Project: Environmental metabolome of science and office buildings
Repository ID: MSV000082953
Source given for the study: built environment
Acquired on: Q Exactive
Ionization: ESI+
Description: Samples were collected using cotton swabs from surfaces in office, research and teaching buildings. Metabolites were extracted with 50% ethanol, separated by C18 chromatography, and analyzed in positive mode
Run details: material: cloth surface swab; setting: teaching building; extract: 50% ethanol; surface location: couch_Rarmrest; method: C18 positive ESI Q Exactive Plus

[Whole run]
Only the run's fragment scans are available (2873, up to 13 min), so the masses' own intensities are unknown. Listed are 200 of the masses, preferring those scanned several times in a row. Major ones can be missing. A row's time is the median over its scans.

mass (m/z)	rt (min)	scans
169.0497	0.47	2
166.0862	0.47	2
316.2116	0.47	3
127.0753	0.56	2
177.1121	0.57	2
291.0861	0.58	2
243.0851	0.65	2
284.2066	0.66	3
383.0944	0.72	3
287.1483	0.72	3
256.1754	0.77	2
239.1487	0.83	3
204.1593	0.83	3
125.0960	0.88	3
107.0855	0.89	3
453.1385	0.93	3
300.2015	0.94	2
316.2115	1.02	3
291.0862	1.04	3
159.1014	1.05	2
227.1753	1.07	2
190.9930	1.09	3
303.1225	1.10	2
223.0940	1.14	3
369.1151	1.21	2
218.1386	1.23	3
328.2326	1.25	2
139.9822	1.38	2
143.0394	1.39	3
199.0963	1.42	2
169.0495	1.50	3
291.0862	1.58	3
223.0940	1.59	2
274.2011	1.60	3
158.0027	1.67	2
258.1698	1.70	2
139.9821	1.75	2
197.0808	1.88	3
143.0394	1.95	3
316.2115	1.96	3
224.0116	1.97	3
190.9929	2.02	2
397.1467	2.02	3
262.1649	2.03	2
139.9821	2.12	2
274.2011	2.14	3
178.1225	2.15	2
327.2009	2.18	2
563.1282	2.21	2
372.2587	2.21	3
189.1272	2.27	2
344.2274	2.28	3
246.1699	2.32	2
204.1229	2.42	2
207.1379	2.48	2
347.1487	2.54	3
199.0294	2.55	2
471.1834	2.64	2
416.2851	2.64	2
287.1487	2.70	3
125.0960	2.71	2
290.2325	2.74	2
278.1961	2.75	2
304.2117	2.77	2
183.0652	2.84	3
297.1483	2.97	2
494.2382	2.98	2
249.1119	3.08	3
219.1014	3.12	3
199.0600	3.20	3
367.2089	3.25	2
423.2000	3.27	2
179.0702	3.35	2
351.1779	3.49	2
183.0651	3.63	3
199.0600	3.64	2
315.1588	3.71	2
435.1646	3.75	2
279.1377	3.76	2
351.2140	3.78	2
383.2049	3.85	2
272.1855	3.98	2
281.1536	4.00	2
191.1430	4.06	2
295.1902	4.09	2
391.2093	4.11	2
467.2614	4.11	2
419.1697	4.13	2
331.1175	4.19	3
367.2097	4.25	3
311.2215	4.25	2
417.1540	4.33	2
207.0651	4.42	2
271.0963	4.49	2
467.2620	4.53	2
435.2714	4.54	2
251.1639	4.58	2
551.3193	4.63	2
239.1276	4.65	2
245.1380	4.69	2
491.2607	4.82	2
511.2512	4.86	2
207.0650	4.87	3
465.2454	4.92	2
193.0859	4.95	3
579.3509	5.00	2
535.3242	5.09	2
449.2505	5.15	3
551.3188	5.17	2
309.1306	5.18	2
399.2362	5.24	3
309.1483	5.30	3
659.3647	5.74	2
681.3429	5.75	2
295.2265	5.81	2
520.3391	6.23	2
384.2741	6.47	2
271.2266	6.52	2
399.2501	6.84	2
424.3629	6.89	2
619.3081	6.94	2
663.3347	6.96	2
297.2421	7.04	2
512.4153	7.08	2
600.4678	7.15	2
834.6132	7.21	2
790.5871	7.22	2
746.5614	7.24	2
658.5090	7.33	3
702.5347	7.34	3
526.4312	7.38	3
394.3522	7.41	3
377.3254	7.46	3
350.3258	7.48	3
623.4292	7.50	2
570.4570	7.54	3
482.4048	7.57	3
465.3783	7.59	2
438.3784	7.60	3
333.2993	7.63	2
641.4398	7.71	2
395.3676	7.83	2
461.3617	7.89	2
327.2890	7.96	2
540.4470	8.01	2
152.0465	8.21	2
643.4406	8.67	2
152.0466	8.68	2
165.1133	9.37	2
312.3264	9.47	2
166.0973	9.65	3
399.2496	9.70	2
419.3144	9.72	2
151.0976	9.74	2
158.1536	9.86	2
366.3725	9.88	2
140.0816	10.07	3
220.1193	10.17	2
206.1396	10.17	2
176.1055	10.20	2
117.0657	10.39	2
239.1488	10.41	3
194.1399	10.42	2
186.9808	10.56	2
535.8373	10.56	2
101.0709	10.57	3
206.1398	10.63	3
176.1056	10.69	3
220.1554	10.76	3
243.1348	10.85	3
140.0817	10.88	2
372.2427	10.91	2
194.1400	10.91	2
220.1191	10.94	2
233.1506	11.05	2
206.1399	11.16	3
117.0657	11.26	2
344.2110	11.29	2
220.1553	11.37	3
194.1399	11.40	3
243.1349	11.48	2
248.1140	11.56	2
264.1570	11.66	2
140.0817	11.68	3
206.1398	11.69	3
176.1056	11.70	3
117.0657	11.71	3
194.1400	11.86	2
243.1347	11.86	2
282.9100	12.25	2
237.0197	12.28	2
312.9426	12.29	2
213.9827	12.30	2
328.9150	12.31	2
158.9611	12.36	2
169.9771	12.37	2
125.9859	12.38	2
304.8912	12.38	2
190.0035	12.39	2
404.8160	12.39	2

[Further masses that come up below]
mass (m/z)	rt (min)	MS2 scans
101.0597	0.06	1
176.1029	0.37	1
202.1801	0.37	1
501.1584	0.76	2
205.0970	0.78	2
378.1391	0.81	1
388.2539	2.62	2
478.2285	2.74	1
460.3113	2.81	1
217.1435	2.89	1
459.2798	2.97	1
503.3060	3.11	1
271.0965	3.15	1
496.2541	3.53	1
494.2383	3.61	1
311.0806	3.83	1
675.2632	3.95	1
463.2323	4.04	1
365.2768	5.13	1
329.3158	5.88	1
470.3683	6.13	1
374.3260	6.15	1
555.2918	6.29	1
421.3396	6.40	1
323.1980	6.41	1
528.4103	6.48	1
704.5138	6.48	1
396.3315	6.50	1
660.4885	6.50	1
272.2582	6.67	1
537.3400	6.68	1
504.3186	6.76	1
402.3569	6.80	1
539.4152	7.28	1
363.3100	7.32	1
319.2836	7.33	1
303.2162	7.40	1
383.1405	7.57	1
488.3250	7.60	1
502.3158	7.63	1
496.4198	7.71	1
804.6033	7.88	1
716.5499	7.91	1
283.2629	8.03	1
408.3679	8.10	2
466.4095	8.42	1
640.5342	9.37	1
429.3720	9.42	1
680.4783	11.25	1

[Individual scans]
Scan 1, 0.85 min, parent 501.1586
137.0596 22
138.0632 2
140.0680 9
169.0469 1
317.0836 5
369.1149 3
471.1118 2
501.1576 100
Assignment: [M+Na]+ of C20H30O13; a weak lead is Kelampayoside A, COc1cc(OC2OC(COC3OCC(O)(CO)C3O)C(O)C(O)C2O)cc(OC)c1OC or something close to it. (p = 0.67).
Candidates for C20H30O13 [M+Na]+, with the chance of each:
- Kelampayoside A, COc1cc(OC2OC(COC3OCC(O)(CO)C3O)C(O)C(O)C2O)cc(OC)c1OC (0.15)
- COc1cc(OC2OC(COC3OCC(O)C(O)C3O)C(O)C(O)C2O)cc(OC)c1OC (0.04)
- other (0.81)

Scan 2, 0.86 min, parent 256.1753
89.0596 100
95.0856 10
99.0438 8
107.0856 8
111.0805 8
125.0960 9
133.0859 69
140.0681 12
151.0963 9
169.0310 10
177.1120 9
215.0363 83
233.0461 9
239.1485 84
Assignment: Mass differences fit NH3 to 239.1485. Peaks explained: 239.1485 C10H23O6+, 177.1120 C8H17O4+, 133.0859 C6H13O3+, 125.0960 C8H13O+, 95.0856 C7H11+, 89.0596 C4H9O2+. [M+NH4]+ of C10H22O6; best candidate, uncertain: pentaethylene glycol, OCCOCCOCCOCCOCCO. (p = 0.61).
Candidates for C10H22O6 [M+NH4]+, with the chance of each:
- pentaethylene glycol, OCCOCCOCCOCCOCCO (0.61)
- other (0.39)

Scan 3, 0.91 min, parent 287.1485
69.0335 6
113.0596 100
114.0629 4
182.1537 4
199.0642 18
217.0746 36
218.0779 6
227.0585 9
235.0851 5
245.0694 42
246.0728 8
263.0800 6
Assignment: Assigned ions: 113.0596 C6H9O2+, 69.0335 C4H5O+. Likely C=C(C)C(=O)OCCOCCOCCOC(=O)C(=C)C (C14H22O6, [M+H]+). (p = 0.75).
Candidates for C14H22O6 [M+H]+, with the chance of each:
- C=C(C)C(=O)OCCOCCOCCOC(=O)C(=C)C (0.75)
- other (0.25)

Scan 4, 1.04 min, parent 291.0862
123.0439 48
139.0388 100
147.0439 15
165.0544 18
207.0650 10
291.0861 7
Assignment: C15H14O6, seen as [M+H]+. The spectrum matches epicatechin, Oc1cc(O)c2c(c1)OC(c1ccc(O)c(O)c1)C(O)C2 (MSI level 2). Ambiguous: 3`,4,4`,5,7-Pentahydroxyflavan (Oc1cc(O)c2c(c1)OC(c1ccc(O)c(O)c1)CC2O) fits too. Belongs to Phenylpropanoids and polyketides / Flavonoids.

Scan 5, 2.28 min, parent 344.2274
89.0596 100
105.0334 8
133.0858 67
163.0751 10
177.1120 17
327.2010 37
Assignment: Fragments: 327.2010 C14H31O8+, 177.1120 C8H17O4+, 163.0751 C10H11O2+, 133.0858 C6H13O3+, 105.0334 C7H5O+, 89.0596 C4H9O2+. heptaethylene glycol, OCCOCCOCCOCCOCCOCCOCCO; C14H30O8, [M+NH4]+. No standard was run. (p = 0.96). Likely class: Organooxygen compounds.
Candidates for C14H30O8 [M+NH4]+, with the chance of each:
- heptaethylene glycol, OCCOCCOCCOCCOCCOCCOCCO (0.96)
- other (0.04)

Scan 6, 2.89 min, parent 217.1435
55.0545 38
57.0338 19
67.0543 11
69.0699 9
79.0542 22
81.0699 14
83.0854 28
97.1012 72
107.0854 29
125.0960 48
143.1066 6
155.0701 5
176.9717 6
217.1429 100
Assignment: Tentatively the lipid MG 8:0;O (C11H22O5, [M+H-H2O]+). (p = 0.78)

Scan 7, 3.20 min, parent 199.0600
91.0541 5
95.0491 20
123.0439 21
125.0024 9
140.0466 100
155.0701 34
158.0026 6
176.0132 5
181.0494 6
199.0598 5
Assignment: Neutral formula C9H10O5 ([M+H]+); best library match Syringic acid, SMILES c1(OC)cc(C(=O)O)cc(OC)c1O. No standard was run, so an isomer is possible. (Benzenoids > Benzene and substituted derivatives)

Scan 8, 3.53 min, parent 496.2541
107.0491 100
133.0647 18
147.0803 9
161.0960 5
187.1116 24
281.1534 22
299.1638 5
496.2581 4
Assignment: [M+NH4]+ of C25H34O9; a weak lead is OCC1OC(OC(CCc2ccc(O)cc2)CC(O)CCc2ccc(O)cc2)C(O)C(O)C1O or something close to it. (p = 0.52)

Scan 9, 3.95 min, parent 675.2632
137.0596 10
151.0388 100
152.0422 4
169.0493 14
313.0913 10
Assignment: Peaks explained: 313.0913 C14H17O8+, 169.0493 C8H9O4+, 151.0388 C8H7O3+, 137.0596 C8H9O2+. [M+H]+ of C34H42O14; a weak lead is COc1cc(CC(CO)C(CO)Cc2ccc(OC3OC(COC(=O)c4ccc(O)c(OC)c4)C(O)C(O)C3O)c(OC)c2)ccc1O or something close to it. (p = 0.52). Likely class: Lignan glycosides.
Candidates for C34H42O14 [M+H]+, with the chance of each:
- COc1cc(CC(CO)C(CO)Cc2ccc(OC3OC(COC(=O)c4ccc(O)c(OC)c4)C(O)C(O)C3O)c(OC)c2)ccc1O (0.41)
- other (0.59)

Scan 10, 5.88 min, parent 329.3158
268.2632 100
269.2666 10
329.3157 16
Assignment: Likely N,N-dimethyl-3-(tetradecanoylamino)propan-1-amine oxide, CCCCCCCCCCCCCC(=O)NCCC[N+](C)(C)[O-] or a close isomer (C19H40N2O2, [M+H]+). (p = 0.72) Likely class: Fatty Acyls.

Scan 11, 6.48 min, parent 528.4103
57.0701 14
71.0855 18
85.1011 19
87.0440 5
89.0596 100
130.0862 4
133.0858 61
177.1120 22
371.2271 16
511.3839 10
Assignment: Assigned product ions: 133.0858 C6H13O3+, 89.0596 C4H9O2+. Likely CCCCCCCCCCOCCOCCOCCOCCOCCOCCOCCOCCO or a close isomer (C26H54O9, [M+NH4]+). (p = 0.71) Likely class: Organooxygen compounds.

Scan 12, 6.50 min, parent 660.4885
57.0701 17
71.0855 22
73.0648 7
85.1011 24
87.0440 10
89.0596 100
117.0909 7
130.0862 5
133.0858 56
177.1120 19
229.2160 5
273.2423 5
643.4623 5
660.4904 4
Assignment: [M+NH4]+ of C32H66O12; a weak lead is CCCCCCCCCCOCCOCCOCCOCCOCCOCCOCCOCCOCCOCCOCCO or something close to it. (p = 0.61) Likely class: Organooxygen compounds.

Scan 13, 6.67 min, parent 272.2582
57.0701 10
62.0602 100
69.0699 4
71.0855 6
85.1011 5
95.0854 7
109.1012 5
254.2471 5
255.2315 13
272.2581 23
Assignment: Assigned product ions: 255.2315 C16H31O2+, 109.1012 C8H13+, 95.0854 C7H11+, 71.0855 C5H11+, 62.0602 C2H8NO+, 57.0701 C4H9+. NAE 14:0, C16H33NO2, [M+H]+; N-acylethanolamine by its class-specific fragments.

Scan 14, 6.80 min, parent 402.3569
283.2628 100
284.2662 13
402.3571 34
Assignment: Likely 2-hexadecanoyloxyethyl-bis(2-hydroxyethyl)-methylazanium, CCCCCCCCCCCCCCCC(=O)OCC[N+](C)(CCO)CCO or a close isomer (C23H48NO4, [M]+). (p = 0.70)

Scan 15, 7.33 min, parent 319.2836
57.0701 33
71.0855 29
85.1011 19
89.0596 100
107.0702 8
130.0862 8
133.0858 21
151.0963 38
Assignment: Triethylene Glycol Monododecyl Ether, C18H38O4, [M+H]+, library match (level 2). SMILES CCCCCCCCCCCCOCCOCCOCCO Chain, branch and double-bond positions are not determined.

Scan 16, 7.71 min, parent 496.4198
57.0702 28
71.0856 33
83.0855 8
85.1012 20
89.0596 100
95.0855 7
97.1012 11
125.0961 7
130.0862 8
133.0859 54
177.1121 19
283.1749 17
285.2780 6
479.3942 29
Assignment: Mass differences fit NH3 to 479.3942. [M+NH4]+ of C26H54O7; a weak lead is 3,6,9,12,15,18-Hexaoxadotriacontan-1-ol, CCCCCCCCCCCCCCOCCOCCOCCOCCOCCOCCO or something close to it. (p = 0.56) Likely class: Organooxygen compounds.

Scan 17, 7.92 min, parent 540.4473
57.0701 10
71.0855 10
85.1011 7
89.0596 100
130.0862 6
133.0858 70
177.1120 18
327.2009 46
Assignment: [M+NH4]+ of C28H58O8; a weak lead is CCCCCCCCCCCCCCOCCOCCOCCOCCOCCOCCOCCO or something close to it. (p = 0.59) Likely class: Organooxygen compounds.

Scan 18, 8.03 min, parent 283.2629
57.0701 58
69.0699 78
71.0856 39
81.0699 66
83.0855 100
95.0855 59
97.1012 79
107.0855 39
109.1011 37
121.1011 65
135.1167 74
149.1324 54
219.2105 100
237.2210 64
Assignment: Peaks explained: 219.2105 C16H27+, 97.1012 C7H13+, 83.0855 C6H11+. Level 3: C18H34O2 | [M+H]+ | FA 18:1 or isomer. The chain is known only by its carbons and double bonds. Class: fatty acid.

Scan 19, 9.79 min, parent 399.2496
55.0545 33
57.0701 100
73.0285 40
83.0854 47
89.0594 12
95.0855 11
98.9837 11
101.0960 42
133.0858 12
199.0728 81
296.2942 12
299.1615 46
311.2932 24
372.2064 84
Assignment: Fragments: 299.1615 C12H28O6P+, 199.0728 C6H16O5P+, 101.0960 C6H13O+, 83.0854 C6H11+, 73.0285 C3H5O2+, 57.0701 C4H9+. Tri(butoxyethyl)phosphate, CCCCOCCOP(=O)(OCCOCCCC)OCCOCCCC; C18H39O7P, [M+H]+. No standard was run. (p = 0.92). Likely class: Organic phosphoric acids and derivatives.
Candidates for C18H39O7P [M+H]+, with the chance of each:
- Tri(butoxyethyl)phosphate, CCCCOCCOP(=O)(OCCOCCCC)OCCOCCCC (0.92)
- other (0.08)

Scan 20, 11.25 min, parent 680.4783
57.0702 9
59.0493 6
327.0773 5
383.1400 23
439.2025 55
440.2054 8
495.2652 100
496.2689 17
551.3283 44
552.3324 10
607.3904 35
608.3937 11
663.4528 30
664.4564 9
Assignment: Mass differences fit NH3 to 663.4528. Likely Tris(2,4-di-tert-butylphenyl)phosphate, CC(C)(C)c1ccc(OP(=O)(Oc2ccc(C(C)(C)C)cc2C(C)(C)C)Oc2ccc(C(C)(C)C)cc2C(C)(C)C)c(C(C)(C)C)c1 (C42H63O4P, [M+NH4]+). (p = 0.86). Likely class: Organic phosphoric acids and derivatives.
Candidates for C42H63O4P [M+NH4]+, with the chance of each:
- Tris(2,4-di-tert-butylphenyl)phosphate, CC(C)(C)c1ccc(OP(=O)(Oc2ccc(C(C)(C)C)cc2C(C)(C)C)Oc2ccc(C(C)(C)C)cc2C(C)(C)C)c(C(C)(C)C)c1 (0.86)
- other (0.14)

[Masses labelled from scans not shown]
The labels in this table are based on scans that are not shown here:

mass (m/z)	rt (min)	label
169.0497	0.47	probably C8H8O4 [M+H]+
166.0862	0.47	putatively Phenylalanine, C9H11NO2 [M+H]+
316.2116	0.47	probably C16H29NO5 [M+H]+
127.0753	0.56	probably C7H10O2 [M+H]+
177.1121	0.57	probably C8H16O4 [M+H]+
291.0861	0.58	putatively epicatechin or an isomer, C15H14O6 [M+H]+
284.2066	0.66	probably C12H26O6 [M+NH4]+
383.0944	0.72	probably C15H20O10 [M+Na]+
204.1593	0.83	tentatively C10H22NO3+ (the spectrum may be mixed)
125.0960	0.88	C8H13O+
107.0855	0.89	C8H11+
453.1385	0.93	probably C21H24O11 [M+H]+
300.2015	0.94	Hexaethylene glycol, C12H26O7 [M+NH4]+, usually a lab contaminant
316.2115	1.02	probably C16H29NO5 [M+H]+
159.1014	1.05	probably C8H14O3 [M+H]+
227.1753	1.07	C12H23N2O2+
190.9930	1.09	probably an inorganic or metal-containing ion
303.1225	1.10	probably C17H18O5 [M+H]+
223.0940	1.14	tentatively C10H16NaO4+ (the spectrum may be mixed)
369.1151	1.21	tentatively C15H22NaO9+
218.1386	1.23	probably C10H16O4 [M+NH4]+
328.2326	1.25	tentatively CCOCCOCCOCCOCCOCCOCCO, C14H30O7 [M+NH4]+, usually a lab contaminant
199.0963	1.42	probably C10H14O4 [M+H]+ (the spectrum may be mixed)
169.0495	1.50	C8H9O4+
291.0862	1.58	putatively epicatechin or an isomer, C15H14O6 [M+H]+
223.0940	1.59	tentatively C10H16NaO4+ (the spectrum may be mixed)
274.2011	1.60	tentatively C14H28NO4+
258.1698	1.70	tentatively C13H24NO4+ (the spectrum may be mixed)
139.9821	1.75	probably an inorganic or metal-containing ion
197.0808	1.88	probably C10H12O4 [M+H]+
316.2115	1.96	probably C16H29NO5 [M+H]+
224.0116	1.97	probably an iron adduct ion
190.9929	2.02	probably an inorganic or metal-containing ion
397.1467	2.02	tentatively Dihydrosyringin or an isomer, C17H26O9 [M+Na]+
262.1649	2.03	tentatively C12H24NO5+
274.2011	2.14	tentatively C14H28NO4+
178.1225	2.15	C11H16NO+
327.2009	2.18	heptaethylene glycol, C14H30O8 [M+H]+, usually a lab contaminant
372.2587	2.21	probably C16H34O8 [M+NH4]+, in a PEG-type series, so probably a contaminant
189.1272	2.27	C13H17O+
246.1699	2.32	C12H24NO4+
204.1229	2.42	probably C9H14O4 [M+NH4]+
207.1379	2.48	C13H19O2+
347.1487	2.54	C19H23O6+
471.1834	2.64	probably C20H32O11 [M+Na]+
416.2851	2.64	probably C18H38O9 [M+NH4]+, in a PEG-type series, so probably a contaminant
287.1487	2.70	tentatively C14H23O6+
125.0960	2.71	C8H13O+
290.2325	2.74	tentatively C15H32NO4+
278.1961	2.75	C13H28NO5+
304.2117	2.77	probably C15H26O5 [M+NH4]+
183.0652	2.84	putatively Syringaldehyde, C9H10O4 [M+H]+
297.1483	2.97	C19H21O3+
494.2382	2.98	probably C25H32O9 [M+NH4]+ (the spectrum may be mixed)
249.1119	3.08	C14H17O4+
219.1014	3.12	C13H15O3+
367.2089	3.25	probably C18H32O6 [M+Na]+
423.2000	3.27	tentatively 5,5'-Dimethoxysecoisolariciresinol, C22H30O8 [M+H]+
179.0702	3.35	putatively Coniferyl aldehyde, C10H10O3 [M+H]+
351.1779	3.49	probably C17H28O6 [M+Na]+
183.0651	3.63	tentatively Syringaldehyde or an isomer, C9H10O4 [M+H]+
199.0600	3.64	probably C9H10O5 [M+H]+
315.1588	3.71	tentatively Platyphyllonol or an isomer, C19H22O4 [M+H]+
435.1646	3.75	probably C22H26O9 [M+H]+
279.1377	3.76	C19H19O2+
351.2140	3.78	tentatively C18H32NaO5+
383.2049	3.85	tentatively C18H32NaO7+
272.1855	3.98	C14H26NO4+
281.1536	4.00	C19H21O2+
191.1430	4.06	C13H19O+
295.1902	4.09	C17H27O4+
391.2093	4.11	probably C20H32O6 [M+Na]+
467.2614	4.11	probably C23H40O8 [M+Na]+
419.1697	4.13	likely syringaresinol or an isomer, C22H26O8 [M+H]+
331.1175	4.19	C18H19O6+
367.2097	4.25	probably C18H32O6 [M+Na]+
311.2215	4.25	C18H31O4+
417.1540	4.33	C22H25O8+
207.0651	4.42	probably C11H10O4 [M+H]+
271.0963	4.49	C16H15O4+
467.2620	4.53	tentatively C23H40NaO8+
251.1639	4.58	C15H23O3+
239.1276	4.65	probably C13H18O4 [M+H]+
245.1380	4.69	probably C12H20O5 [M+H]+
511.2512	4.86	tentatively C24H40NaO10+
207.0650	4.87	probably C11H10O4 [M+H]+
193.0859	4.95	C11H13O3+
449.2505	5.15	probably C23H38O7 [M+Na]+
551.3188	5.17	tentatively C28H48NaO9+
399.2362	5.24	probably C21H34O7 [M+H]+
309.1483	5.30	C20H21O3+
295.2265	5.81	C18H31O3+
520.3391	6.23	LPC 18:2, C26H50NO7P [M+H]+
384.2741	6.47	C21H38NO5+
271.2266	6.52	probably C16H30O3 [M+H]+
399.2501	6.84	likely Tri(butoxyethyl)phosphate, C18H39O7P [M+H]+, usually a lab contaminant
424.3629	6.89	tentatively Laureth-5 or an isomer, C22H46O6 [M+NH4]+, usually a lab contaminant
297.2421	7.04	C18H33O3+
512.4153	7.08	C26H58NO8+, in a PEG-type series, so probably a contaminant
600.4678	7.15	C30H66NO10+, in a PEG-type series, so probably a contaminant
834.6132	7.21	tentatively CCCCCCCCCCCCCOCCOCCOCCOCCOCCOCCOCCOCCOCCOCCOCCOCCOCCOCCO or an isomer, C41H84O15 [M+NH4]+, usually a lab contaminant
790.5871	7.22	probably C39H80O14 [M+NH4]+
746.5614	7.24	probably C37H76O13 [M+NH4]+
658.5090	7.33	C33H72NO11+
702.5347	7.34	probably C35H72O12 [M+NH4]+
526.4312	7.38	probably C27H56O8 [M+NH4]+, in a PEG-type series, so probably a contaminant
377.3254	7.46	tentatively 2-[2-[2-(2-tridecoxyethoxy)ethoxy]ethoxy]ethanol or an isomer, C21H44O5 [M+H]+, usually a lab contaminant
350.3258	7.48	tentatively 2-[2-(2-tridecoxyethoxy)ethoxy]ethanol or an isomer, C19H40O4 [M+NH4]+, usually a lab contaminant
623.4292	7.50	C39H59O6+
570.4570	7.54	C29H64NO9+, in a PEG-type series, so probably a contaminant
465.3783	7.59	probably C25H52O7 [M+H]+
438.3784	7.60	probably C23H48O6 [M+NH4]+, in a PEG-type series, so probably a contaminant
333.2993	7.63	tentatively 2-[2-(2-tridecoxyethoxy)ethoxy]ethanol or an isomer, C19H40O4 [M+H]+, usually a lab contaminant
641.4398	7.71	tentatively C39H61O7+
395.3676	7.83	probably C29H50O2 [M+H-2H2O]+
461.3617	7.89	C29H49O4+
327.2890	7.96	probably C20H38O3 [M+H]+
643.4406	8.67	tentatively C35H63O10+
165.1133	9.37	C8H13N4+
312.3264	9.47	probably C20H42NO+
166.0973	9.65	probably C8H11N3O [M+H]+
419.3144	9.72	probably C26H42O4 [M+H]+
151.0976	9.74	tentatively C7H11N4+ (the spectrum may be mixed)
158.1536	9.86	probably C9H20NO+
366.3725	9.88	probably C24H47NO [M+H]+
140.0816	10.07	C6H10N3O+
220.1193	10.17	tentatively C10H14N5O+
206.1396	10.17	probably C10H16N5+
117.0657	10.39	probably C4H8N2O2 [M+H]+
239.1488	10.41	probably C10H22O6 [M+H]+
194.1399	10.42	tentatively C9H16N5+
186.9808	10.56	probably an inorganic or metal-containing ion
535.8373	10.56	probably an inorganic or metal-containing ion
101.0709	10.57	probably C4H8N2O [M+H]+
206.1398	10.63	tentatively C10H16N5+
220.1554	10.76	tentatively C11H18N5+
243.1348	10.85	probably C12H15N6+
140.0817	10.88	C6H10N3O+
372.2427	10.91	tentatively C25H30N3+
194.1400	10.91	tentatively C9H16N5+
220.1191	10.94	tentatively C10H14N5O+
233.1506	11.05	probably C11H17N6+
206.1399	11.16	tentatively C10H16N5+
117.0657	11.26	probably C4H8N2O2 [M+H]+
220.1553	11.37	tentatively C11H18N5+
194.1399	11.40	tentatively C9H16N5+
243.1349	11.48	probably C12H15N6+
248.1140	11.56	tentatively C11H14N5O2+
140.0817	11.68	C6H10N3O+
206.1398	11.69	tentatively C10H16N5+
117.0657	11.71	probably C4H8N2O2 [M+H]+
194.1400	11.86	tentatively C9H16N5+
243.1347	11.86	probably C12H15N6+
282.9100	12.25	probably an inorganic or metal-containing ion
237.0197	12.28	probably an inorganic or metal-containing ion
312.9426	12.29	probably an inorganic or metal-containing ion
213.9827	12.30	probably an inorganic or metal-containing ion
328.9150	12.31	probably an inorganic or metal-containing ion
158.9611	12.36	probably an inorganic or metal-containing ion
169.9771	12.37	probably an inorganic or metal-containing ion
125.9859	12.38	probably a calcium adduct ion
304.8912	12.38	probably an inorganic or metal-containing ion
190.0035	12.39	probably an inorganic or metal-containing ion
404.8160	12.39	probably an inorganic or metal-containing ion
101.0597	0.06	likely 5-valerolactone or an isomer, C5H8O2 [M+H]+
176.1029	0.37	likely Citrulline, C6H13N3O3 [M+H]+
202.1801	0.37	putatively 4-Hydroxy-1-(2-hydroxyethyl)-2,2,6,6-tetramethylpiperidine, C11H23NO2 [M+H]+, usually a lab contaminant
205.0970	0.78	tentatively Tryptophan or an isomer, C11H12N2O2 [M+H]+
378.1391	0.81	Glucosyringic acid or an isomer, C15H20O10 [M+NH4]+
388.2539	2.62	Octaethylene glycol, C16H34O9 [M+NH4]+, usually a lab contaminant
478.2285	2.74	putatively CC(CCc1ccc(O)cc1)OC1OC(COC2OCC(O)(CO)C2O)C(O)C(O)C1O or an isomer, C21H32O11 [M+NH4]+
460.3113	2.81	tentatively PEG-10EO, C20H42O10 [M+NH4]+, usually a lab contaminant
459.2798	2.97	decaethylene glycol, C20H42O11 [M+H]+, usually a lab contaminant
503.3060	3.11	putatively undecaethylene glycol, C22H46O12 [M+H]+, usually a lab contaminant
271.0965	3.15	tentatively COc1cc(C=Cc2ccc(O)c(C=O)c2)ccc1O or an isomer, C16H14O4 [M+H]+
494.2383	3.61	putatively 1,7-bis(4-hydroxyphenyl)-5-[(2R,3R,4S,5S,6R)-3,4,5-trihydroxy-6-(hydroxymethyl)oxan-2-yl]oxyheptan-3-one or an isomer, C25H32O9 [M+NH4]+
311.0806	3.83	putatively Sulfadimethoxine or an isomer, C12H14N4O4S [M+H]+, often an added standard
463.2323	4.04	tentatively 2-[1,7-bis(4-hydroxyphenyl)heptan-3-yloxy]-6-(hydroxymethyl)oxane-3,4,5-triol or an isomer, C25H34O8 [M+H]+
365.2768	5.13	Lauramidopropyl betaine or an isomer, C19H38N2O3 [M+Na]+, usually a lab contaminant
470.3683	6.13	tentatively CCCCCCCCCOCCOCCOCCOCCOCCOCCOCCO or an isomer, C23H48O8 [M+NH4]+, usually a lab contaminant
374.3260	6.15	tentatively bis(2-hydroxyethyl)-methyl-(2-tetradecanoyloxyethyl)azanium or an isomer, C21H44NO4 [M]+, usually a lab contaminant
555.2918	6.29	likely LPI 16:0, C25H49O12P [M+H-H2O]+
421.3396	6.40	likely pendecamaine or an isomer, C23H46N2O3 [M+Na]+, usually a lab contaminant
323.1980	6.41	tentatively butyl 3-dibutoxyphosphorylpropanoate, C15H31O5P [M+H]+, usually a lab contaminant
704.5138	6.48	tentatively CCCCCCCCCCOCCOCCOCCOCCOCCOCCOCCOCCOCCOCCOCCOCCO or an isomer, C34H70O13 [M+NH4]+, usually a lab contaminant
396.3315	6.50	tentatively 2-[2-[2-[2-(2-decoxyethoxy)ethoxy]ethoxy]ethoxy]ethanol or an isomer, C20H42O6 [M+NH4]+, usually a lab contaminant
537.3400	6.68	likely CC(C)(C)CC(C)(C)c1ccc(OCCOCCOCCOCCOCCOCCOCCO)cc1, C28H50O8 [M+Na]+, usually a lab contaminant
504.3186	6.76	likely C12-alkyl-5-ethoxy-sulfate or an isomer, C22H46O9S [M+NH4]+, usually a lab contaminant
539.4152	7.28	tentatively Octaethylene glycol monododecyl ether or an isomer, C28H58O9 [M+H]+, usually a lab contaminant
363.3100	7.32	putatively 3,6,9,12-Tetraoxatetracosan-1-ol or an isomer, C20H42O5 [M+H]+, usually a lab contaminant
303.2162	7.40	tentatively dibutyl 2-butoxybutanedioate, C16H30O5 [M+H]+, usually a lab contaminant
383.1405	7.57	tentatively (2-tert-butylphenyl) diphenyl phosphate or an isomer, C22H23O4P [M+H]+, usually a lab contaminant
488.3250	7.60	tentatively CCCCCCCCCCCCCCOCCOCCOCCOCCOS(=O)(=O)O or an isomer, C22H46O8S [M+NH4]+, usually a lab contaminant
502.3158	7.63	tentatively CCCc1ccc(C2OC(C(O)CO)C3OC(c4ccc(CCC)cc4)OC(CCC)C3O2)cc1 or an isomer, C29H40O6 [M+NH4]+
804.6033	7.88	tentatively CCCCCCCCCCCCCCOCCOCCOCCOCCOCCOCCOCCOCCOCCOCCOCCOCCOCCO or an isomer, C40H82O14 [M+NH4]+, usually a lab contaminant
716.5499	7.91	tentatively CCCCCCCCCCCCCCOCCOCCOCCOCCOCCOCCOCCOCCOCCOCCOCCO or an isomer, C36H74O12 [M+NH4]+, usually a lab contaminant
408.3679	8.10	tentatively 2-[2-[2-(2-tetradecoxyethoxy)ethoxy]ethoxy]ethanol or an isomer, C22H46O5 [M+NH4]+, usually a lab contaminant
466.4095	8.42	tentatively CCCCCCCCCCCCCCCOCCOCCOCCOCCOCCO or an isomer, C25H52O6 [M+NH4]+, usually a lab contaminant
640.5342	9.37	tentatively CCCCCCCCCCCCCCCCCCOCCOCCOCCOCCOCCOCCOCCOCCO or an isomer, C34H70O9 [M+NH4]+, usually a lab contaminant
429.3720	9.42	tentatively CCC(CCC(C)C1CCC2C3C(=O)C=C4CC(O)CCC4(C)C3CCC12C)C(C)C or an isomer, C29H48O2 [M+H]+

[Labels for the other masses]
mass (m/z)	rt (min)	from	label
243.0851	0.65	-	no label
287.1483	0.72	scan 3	likely C=C(C)C(=O)OCCOCCOCCOC(=O)C(=C)C, C14H22O6 [M+H]+, usually a lab contaminant
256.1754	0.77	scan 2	tentatively pentaethylene glycol, C10H22O6 [M+NH4]+, usually a lab contaminant
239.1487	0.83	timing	probably [M+H]+ of the molecule that gives 256.1754 (tentatively pentaethylene glycol), usually a lab contaminant
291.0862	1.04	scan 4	putatively epicatechin or an isomer, C15H14O6 [M+H]+
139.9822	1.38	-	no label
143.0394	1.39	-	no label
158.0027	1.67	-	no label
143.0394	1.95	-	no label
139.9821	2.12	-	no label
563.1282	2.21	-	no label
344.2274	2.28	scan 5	heptaethylene glycol, C14H30O8 [M+NH4]+, usually a lab contaminant
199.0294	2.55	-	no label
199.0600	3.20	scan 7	putatively Syringic acid, C9H10O5 [M+H]+
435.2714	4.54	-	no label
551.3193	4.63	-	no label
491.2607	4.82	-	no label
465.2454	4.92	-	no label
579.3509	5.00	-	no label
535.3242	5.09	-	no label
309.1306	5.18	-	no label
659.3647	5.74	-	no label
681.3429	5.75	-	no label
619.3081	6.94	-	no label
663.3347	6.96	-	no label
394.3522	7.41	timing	probably [M+NH4]+ of the molecule that gives 377.3254 (C21H44O5), usually a lab contaminant
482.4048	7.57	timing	probably [M+NH4]+ of the molecule that gives 465.3783 (C25H52O7)
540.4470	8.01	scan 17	tentatively CCCCCCCCCCCCCCOCCOCCOCCOCCOCCOCCOCCO or an isomer, C28H58O8 [M+NH4]+, usually a lab contaminant
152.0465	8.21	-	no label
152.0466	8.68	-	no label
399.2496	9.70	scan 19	Tri(butoxyethyl)phosphate, C18H39O7P [M+H]+, usually a lab contaminant
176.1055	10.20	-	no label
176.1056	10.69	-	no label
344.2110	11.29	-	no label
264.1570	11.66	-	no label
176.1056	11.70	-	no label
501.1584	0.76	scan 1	tentatively Kelampayoside A or an isomer, C20H30O13 [M+Na]+
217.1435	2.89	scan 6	tentatively MG 8:0;O, C11H22O5 [M+H-H2O]+
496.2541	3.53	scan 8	tentatively OCC1OC(OC(CCc2ccc(O)cc2)CC(O)CCc2ccc(O)cc2)C(O)C(O)C1O or an isomer, C25H34O9 [M+NH4]+
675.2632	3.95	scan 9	tentatively COc1cc(CC(CO)C(CO)Cc2ccc(OC3OC(COC(=O)c4ccc(O)c(OC)c4)C(O)C(O)C3O)c(OC)c2)ccc1O or an isomer, C34H42O14 [M+H]+
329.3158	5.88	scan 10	likely N,N-dimethyl-3-(tetradecanoylamino)propan-1-amine oxide or an isomer, C19H40N2O2 [M+H]+, usually a lab contaminant
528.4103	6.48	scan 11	likely CCCCCCCCCCOCCOCCOCCOCCOCCOCCOCCOCCO or an isomer, C26H54O9 [M+NH4]+, usually a lab contaminant
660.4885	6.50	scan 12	tentatively CCCCCCCCCCOCCOCCOCCOCCOCCOCCOCCOCCOCCOCCOCCO or an isomer, C32H66O12 [M+NH4]+, usually a lab contaminant
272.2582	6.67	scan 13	NAE 14:0, C16H33NO2 [M+H]+
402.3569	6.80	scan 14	likely 2-hexadecanoyloxyethyl-bis(2-hydroxyethyl)-methylazanium or an isomer, C23H48NO4 [M]+, usually a lab contaminant
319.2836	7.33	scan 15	putatively Triethylene Glycol Monododecyl Ether or an isomer, C18H38O4 [M+H]+, usually a lab contaminant
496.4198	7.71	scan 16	tentatively 3,6,9,12,15,18-Hexaoxadotriacontan-1-ol or an isomer, C26H54O7 [M+NH4]+, usually a lab contaminant
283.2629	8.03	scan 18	tentatively FA 18:1 or an isomer, C18H34O2 [M+H]+
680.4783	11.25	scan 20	likely Tris(2,4-di-tert-butylphenyl)phosphate, C42H63O4P [M+NH4]+, usually a lab contaminant

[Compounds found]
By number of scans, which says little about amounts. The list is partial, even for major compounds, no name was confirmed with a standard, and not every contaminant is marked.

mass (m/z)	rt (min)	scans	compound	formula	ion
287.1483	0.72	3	likely C=C(C)C(=O)OCCOCCOCCOC(=O)C(=C)C, usually a lab contaminant	C14H22O6	[M+H]+
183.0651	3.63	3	tentatively Syringaldehyde or an isomer	C9H10O4	[M+H]+
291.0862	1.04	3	putatively epicatechin or an isomer	C15H14O6	[M+H]+
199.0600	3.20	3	putatively Syringic acid	C9H10O5	[M+H]+
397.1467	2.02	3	tentatively Dihydrosyringin or an isomer	C17H26O9	[M+Na]+
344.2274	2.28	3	heptaethylene glycol, usually a lab contaminant	C14H30O8	[M+NH4]+
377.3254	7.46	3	tentatively 2-[2-[2-(2-tridecoxyethoxy)ethoxy]ethoxy]ethanol or an isomer, usually a lab contaminant	C21H44O5	[M+H]+
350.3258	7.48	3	tentatively 2-[2-(2-tridecoxyethoxy)ethoxy]ethanol or an isomer, usually a lab contaminant	C19H40O4	[M+NH4]+
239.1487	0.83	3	tentatively pentaethylene glycol, usually a lab contaminant	C10H22O6	probably [M+H]+
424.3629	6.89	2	tentatively Laureth-5 or an isomer, usually a lab contaminant	C22H46O6	[M+NH4]+
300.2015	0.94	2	Hexaethylene glycol, usually a lab contaminant	C12H26O7	[M+NH4]+
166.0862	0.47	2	putatively Phenylalanine	C9H11NO2	[M+H]+
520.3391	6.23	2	LPC 18:2	C26H50NO7P	[M+H]+
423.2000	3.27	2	tentatively 5,5'-Dimethoxysecoisolariciresinol	C22H30O8	[M+H]+
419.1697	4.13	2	likely syringaresinol or an isomer	C22H26O8	[M+H]+
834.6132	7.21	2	tentatively CCCCCCCCCCCCCOCCOCCOCCOCCOCCOCCOCCOCCOCCOCCOCCOCCOCCOCCO or an isomer, usually a lab contaminant	C41H84O15	[M+NH4]+
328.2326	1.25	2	tentatively CCOCCOCCOCCOCCOCCOCCO, usually a lab contaminant	C14H30O7	[M+NH4]+
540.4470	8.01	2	tentatively CCCCCCCCCCCCCCOCCOCCOCCOCCOCCOCCOCCO or an isomer, usually a lab contaminant	C28H58O8	[M+NH4]+
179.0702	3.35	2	putatively Coniferyl aldehyde	C10H10O3	[M+H]+
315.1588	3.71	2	tentatively Platyphyllonol or an isomer	C19H22O4	[M+H]+
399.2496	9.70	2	Tri(butoxyethyl)phosphate, usually a lab contaminant	C18H39O7P	[M+H]+
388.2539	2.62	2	Octaethylene glycol, usually a lab contaminant	C16H34O9	[M+NH4]+
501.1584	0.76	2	tentatively Kelampayoside A or an isomer	C20H30O13	[M+Na]+
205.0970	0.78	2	tentatively Tryptophan or an isomer	C11H12N2O2	[M+H]+
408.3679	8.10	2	tentatively 2-[2-[2-(2-tetradecoxyethoxy)ethoxy]ethoxy]ethanol or an isomer, usually a lab contaminant	C22H46O5	[M+NH4]+
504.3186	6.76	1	likely C12-alkyl-5-ethoxy-sulfate or an isomer, usually a lab contaminant	C22H46O9S	[M+NH4]+
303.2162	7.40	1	tentatively dibutyl 2-butoxybutanedioate, usually a lab contaminant	C16H30O5	[M+H]+
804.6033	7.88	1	tentatively CCCCCCCCCCCCCCOCCOCCOCCOCCOCCOCCOCCOCCOCCOCCOCCOCCOCCO or an isomer, usually a lab contaminant	C40H82O14	[M+NH4]+
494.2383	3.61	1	putatively 1,7-bis(4-hydroxyphenyl)-5-[(2R,3R,4S,5S,6R)-3,4,5-trihydroxy-6-(hydroxymethyl)oxan-2-yl]oxyheptan-3-one or an isomer	C25H32O9	[M+NH4]+
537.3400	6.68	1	likely CC(C)(C)CC(C)(C)c1ccc(OCCOCCOCCOCCOCCOCCOCCO)cc1, usually a lab contaminant	C28H50O8	[M+Na]+
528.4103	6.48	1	likely CCCCCCCCCCOCCOCCOCCOCCOCCOCCOCCOCCO or an isomer, usually a lab contaminant	C26H54O9	[M+NH4]+
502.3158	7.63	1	tentatively CCCc1ccc(C2OC(C(O)CO)C3OC(c4ccc(CCC)cc4)OC(CCC)C3O2)cc1 or an isomer	C29H40O6	[M+NH4]+
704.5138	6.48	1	tentatively CCCCCCCCCCOCCOCCOCCOCCOCCOCCOCCOCCOCCOCCOCCOCCO or an isomer, usually a lab contaminant	C34H70O13	[M+NH4]+
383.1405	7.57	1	tentatively (2-tert-butylphenyl) diphenyl phosphate or an isomer, usually a lab contaminant	C22H23O4P	[M+H]+
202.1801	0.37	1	putatively 4-Hydroxy-1-(2-hydroxyethyl)-2,2,6,6-tetramethylpiperidine, usually a lab contaminant	C11H23NO2	[M+H]+
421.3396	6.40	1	likely pendecamaine or an isomer, usually a lab contaminant	C23H46N2O3	[M+Na]+
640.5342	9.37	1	tentatively CCCCCCCCCCCCCCCCCCOCCOCCOCCOCCOCCOCCOCCOCCO or an isomer, usually a lab contaminant	C34H70O9	[M+NH4]+
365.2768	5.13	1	Lauramidopropyl betaine or an isomer, usually a lab contaminant	C19H38N2O3	[M+Na]+
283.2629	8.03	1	tentatively FA 18:1 or an isomer	C18H34O2	[M+H]+
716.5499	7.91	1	tentatively CCCCCCCCCCCCCCOCCOCCOCCOCCOCCOCCOCCOCCOCCOCCOCCO or an isomer, usually a lab contaminant	C36H74O12	[M+NH4]+
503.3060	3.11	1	putatively undecaethylene glycol, usually a lab contaminant	C22H46O12	[M+H]+
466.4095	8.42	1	tentatively CCCCCCCCCCCCCCCOCCOCCOCCOCCOCCO or an isomer, usually a lab contaminant	C25H52O6	[M+NH4]+
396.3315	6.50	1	tentatively 2-[2-[2-[2-(2-decoxyethoxy)ethoxy]ethoxy]ethoxy]ethanol or an isomer, usually a lab contaminant	C20H42O6	[M+NH4]+
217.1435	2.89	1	tentatively MG 8:0;O	C11H22O5	[M+H-H2O]+
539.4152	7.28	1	tentatively Octaethylene glycol monododecyl ether or an isomer, usually a lab contaminant	C28H58O9	[M+H]+
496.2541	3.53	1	tentatively OCC1OC(OC(CCc2ccc(O)cc2)CC(O)CCc2ccc(O)cc2)C(O)C(O)C1O or an isomer	C25H34O9	[M+NH4]+
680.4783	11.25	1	likely Tris(2,4-di-tert-butylphenyl)phosphate, usually a lab contaminant	C42H63O4P	[M+NH4]+
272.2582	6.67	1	NAE 14:0	C16H33NO2	[M+H]+
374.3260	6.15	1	tentatively bis(2-hydroxyethyl)-methyl-(2-tetradecanoyloxyethyl)azanium or an isomer, usually a lab contaminant	C21H44NO4	[M]+
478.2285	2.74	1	putatively CC(CCc1ccc(O)cc1)OC1OC(COC2OCC(O)(CO)C2O)C(O)C(O)C1O or an isomer	C21H32O11	[M+NH4]+
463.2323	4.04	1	tentatively 2-[1,7-bis(4-hydroxyphenyl)heptan-3-yloxy]-6-(hydroxymethyl)oxane-3,4,5-triol or an isomer	C25H34O8	[M+H]+
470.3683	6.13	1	tentatively CCCCCCCCCOCCOCCOCCOCCOCCOCCOCCO or an isomer, usually a lab contaminant	C23H48O8	[M+NH4]+
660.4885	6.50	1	tentatively CCCCCCCCCCOCCOCCOCCOCCOCCOCCOCCOCCOCCOCCOCCO or an isomer, usually a lab contaminant	C32H66O12	[M+NH4]+
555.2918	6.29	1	likely LPI 16:0	C25H49O12P	[M+H-H2O]+
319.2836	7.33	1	putatively Triethylene Glycol Monododecyl Ether or an isomer, usually a lab contaminant	C18H38O4	[M+H]+
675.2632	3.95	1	tentatively COc1cc(CC(CO)C(CO)Cc2ccc(OC3OC(COC(=O)c4ccc(O)c(OC)c4)C(O)C(O)C3O)c(OC)c2)ccc1O or an isomer	C34H42O14	[M+H]+
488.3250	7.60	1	tentatively CCCCCCCCCCCCCCOCCOCCOCCOCCOS(=O)(=O)O or an isomer, usually a lab contaminant	C22H46O8S	[M+NH4]+
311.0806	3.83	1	putatively Sulfadimethoxine or an isomer, often an added standard	C12H14N4O4S	[M+H]+
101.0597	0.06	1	likely 5-valerolactone or an isomer	C5H8O2	[M+H]+
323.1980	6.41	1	tentatively butyl 3-dibutoxyphosphorylpropanoate, usually a lab contaminant	C15H31O5P	[M+H]+
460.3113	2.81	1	tentatively PEG-10EO, usually a lab contaminant	C20H42O10	[M+NH4]+
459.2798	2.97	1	decaethylene glycol, usually a lab contaminant	C20H42O11	[M+H]+
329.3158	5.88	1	likely N,N-dimethyl-3-(tetradecanoylamino)propan-1-amine oxide or an isomer, usually a lab contaminant	C19H40N2O2	[M+H]+
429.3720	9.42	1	tentatively CCC(CCC(C)C1CCC2C3C(=O)C=C4CC(O)CCC4(C)C3CCC12C)C(C)C or an isomer	C29H48O2	[M+H]+
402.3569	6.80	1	likely 2-hexadecanoyloxyethyl-bis(2-hydroxyethyl)-methylazanium or an isomer, usually a lab contaminant	C23H48NO4	[M]+
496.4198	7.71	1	tentatively 3,6,9,12,15,18-Hexaoxadotriacontan-1-ol or an isomer, usually a lab contaminant	C26H54O7	[M+NH4]+
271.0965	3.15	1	tentatively COc1cc(C=Cc2ccc(O)c(C=O)c2)ccc1O or an isomer	C16H14O4	[M+H]+
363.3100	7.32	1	putatively 3,6,9,12-Tetraoxatetracosan-1-ol or an isomer, usually a lab contaminant	C20H42O5	[M+H]+
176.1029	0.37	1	likely Citrulline	C6H13N3O3	[M+H]+
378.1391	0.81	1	Glucosyringic acid or an isomer	C15H20O10	[M+NH4]+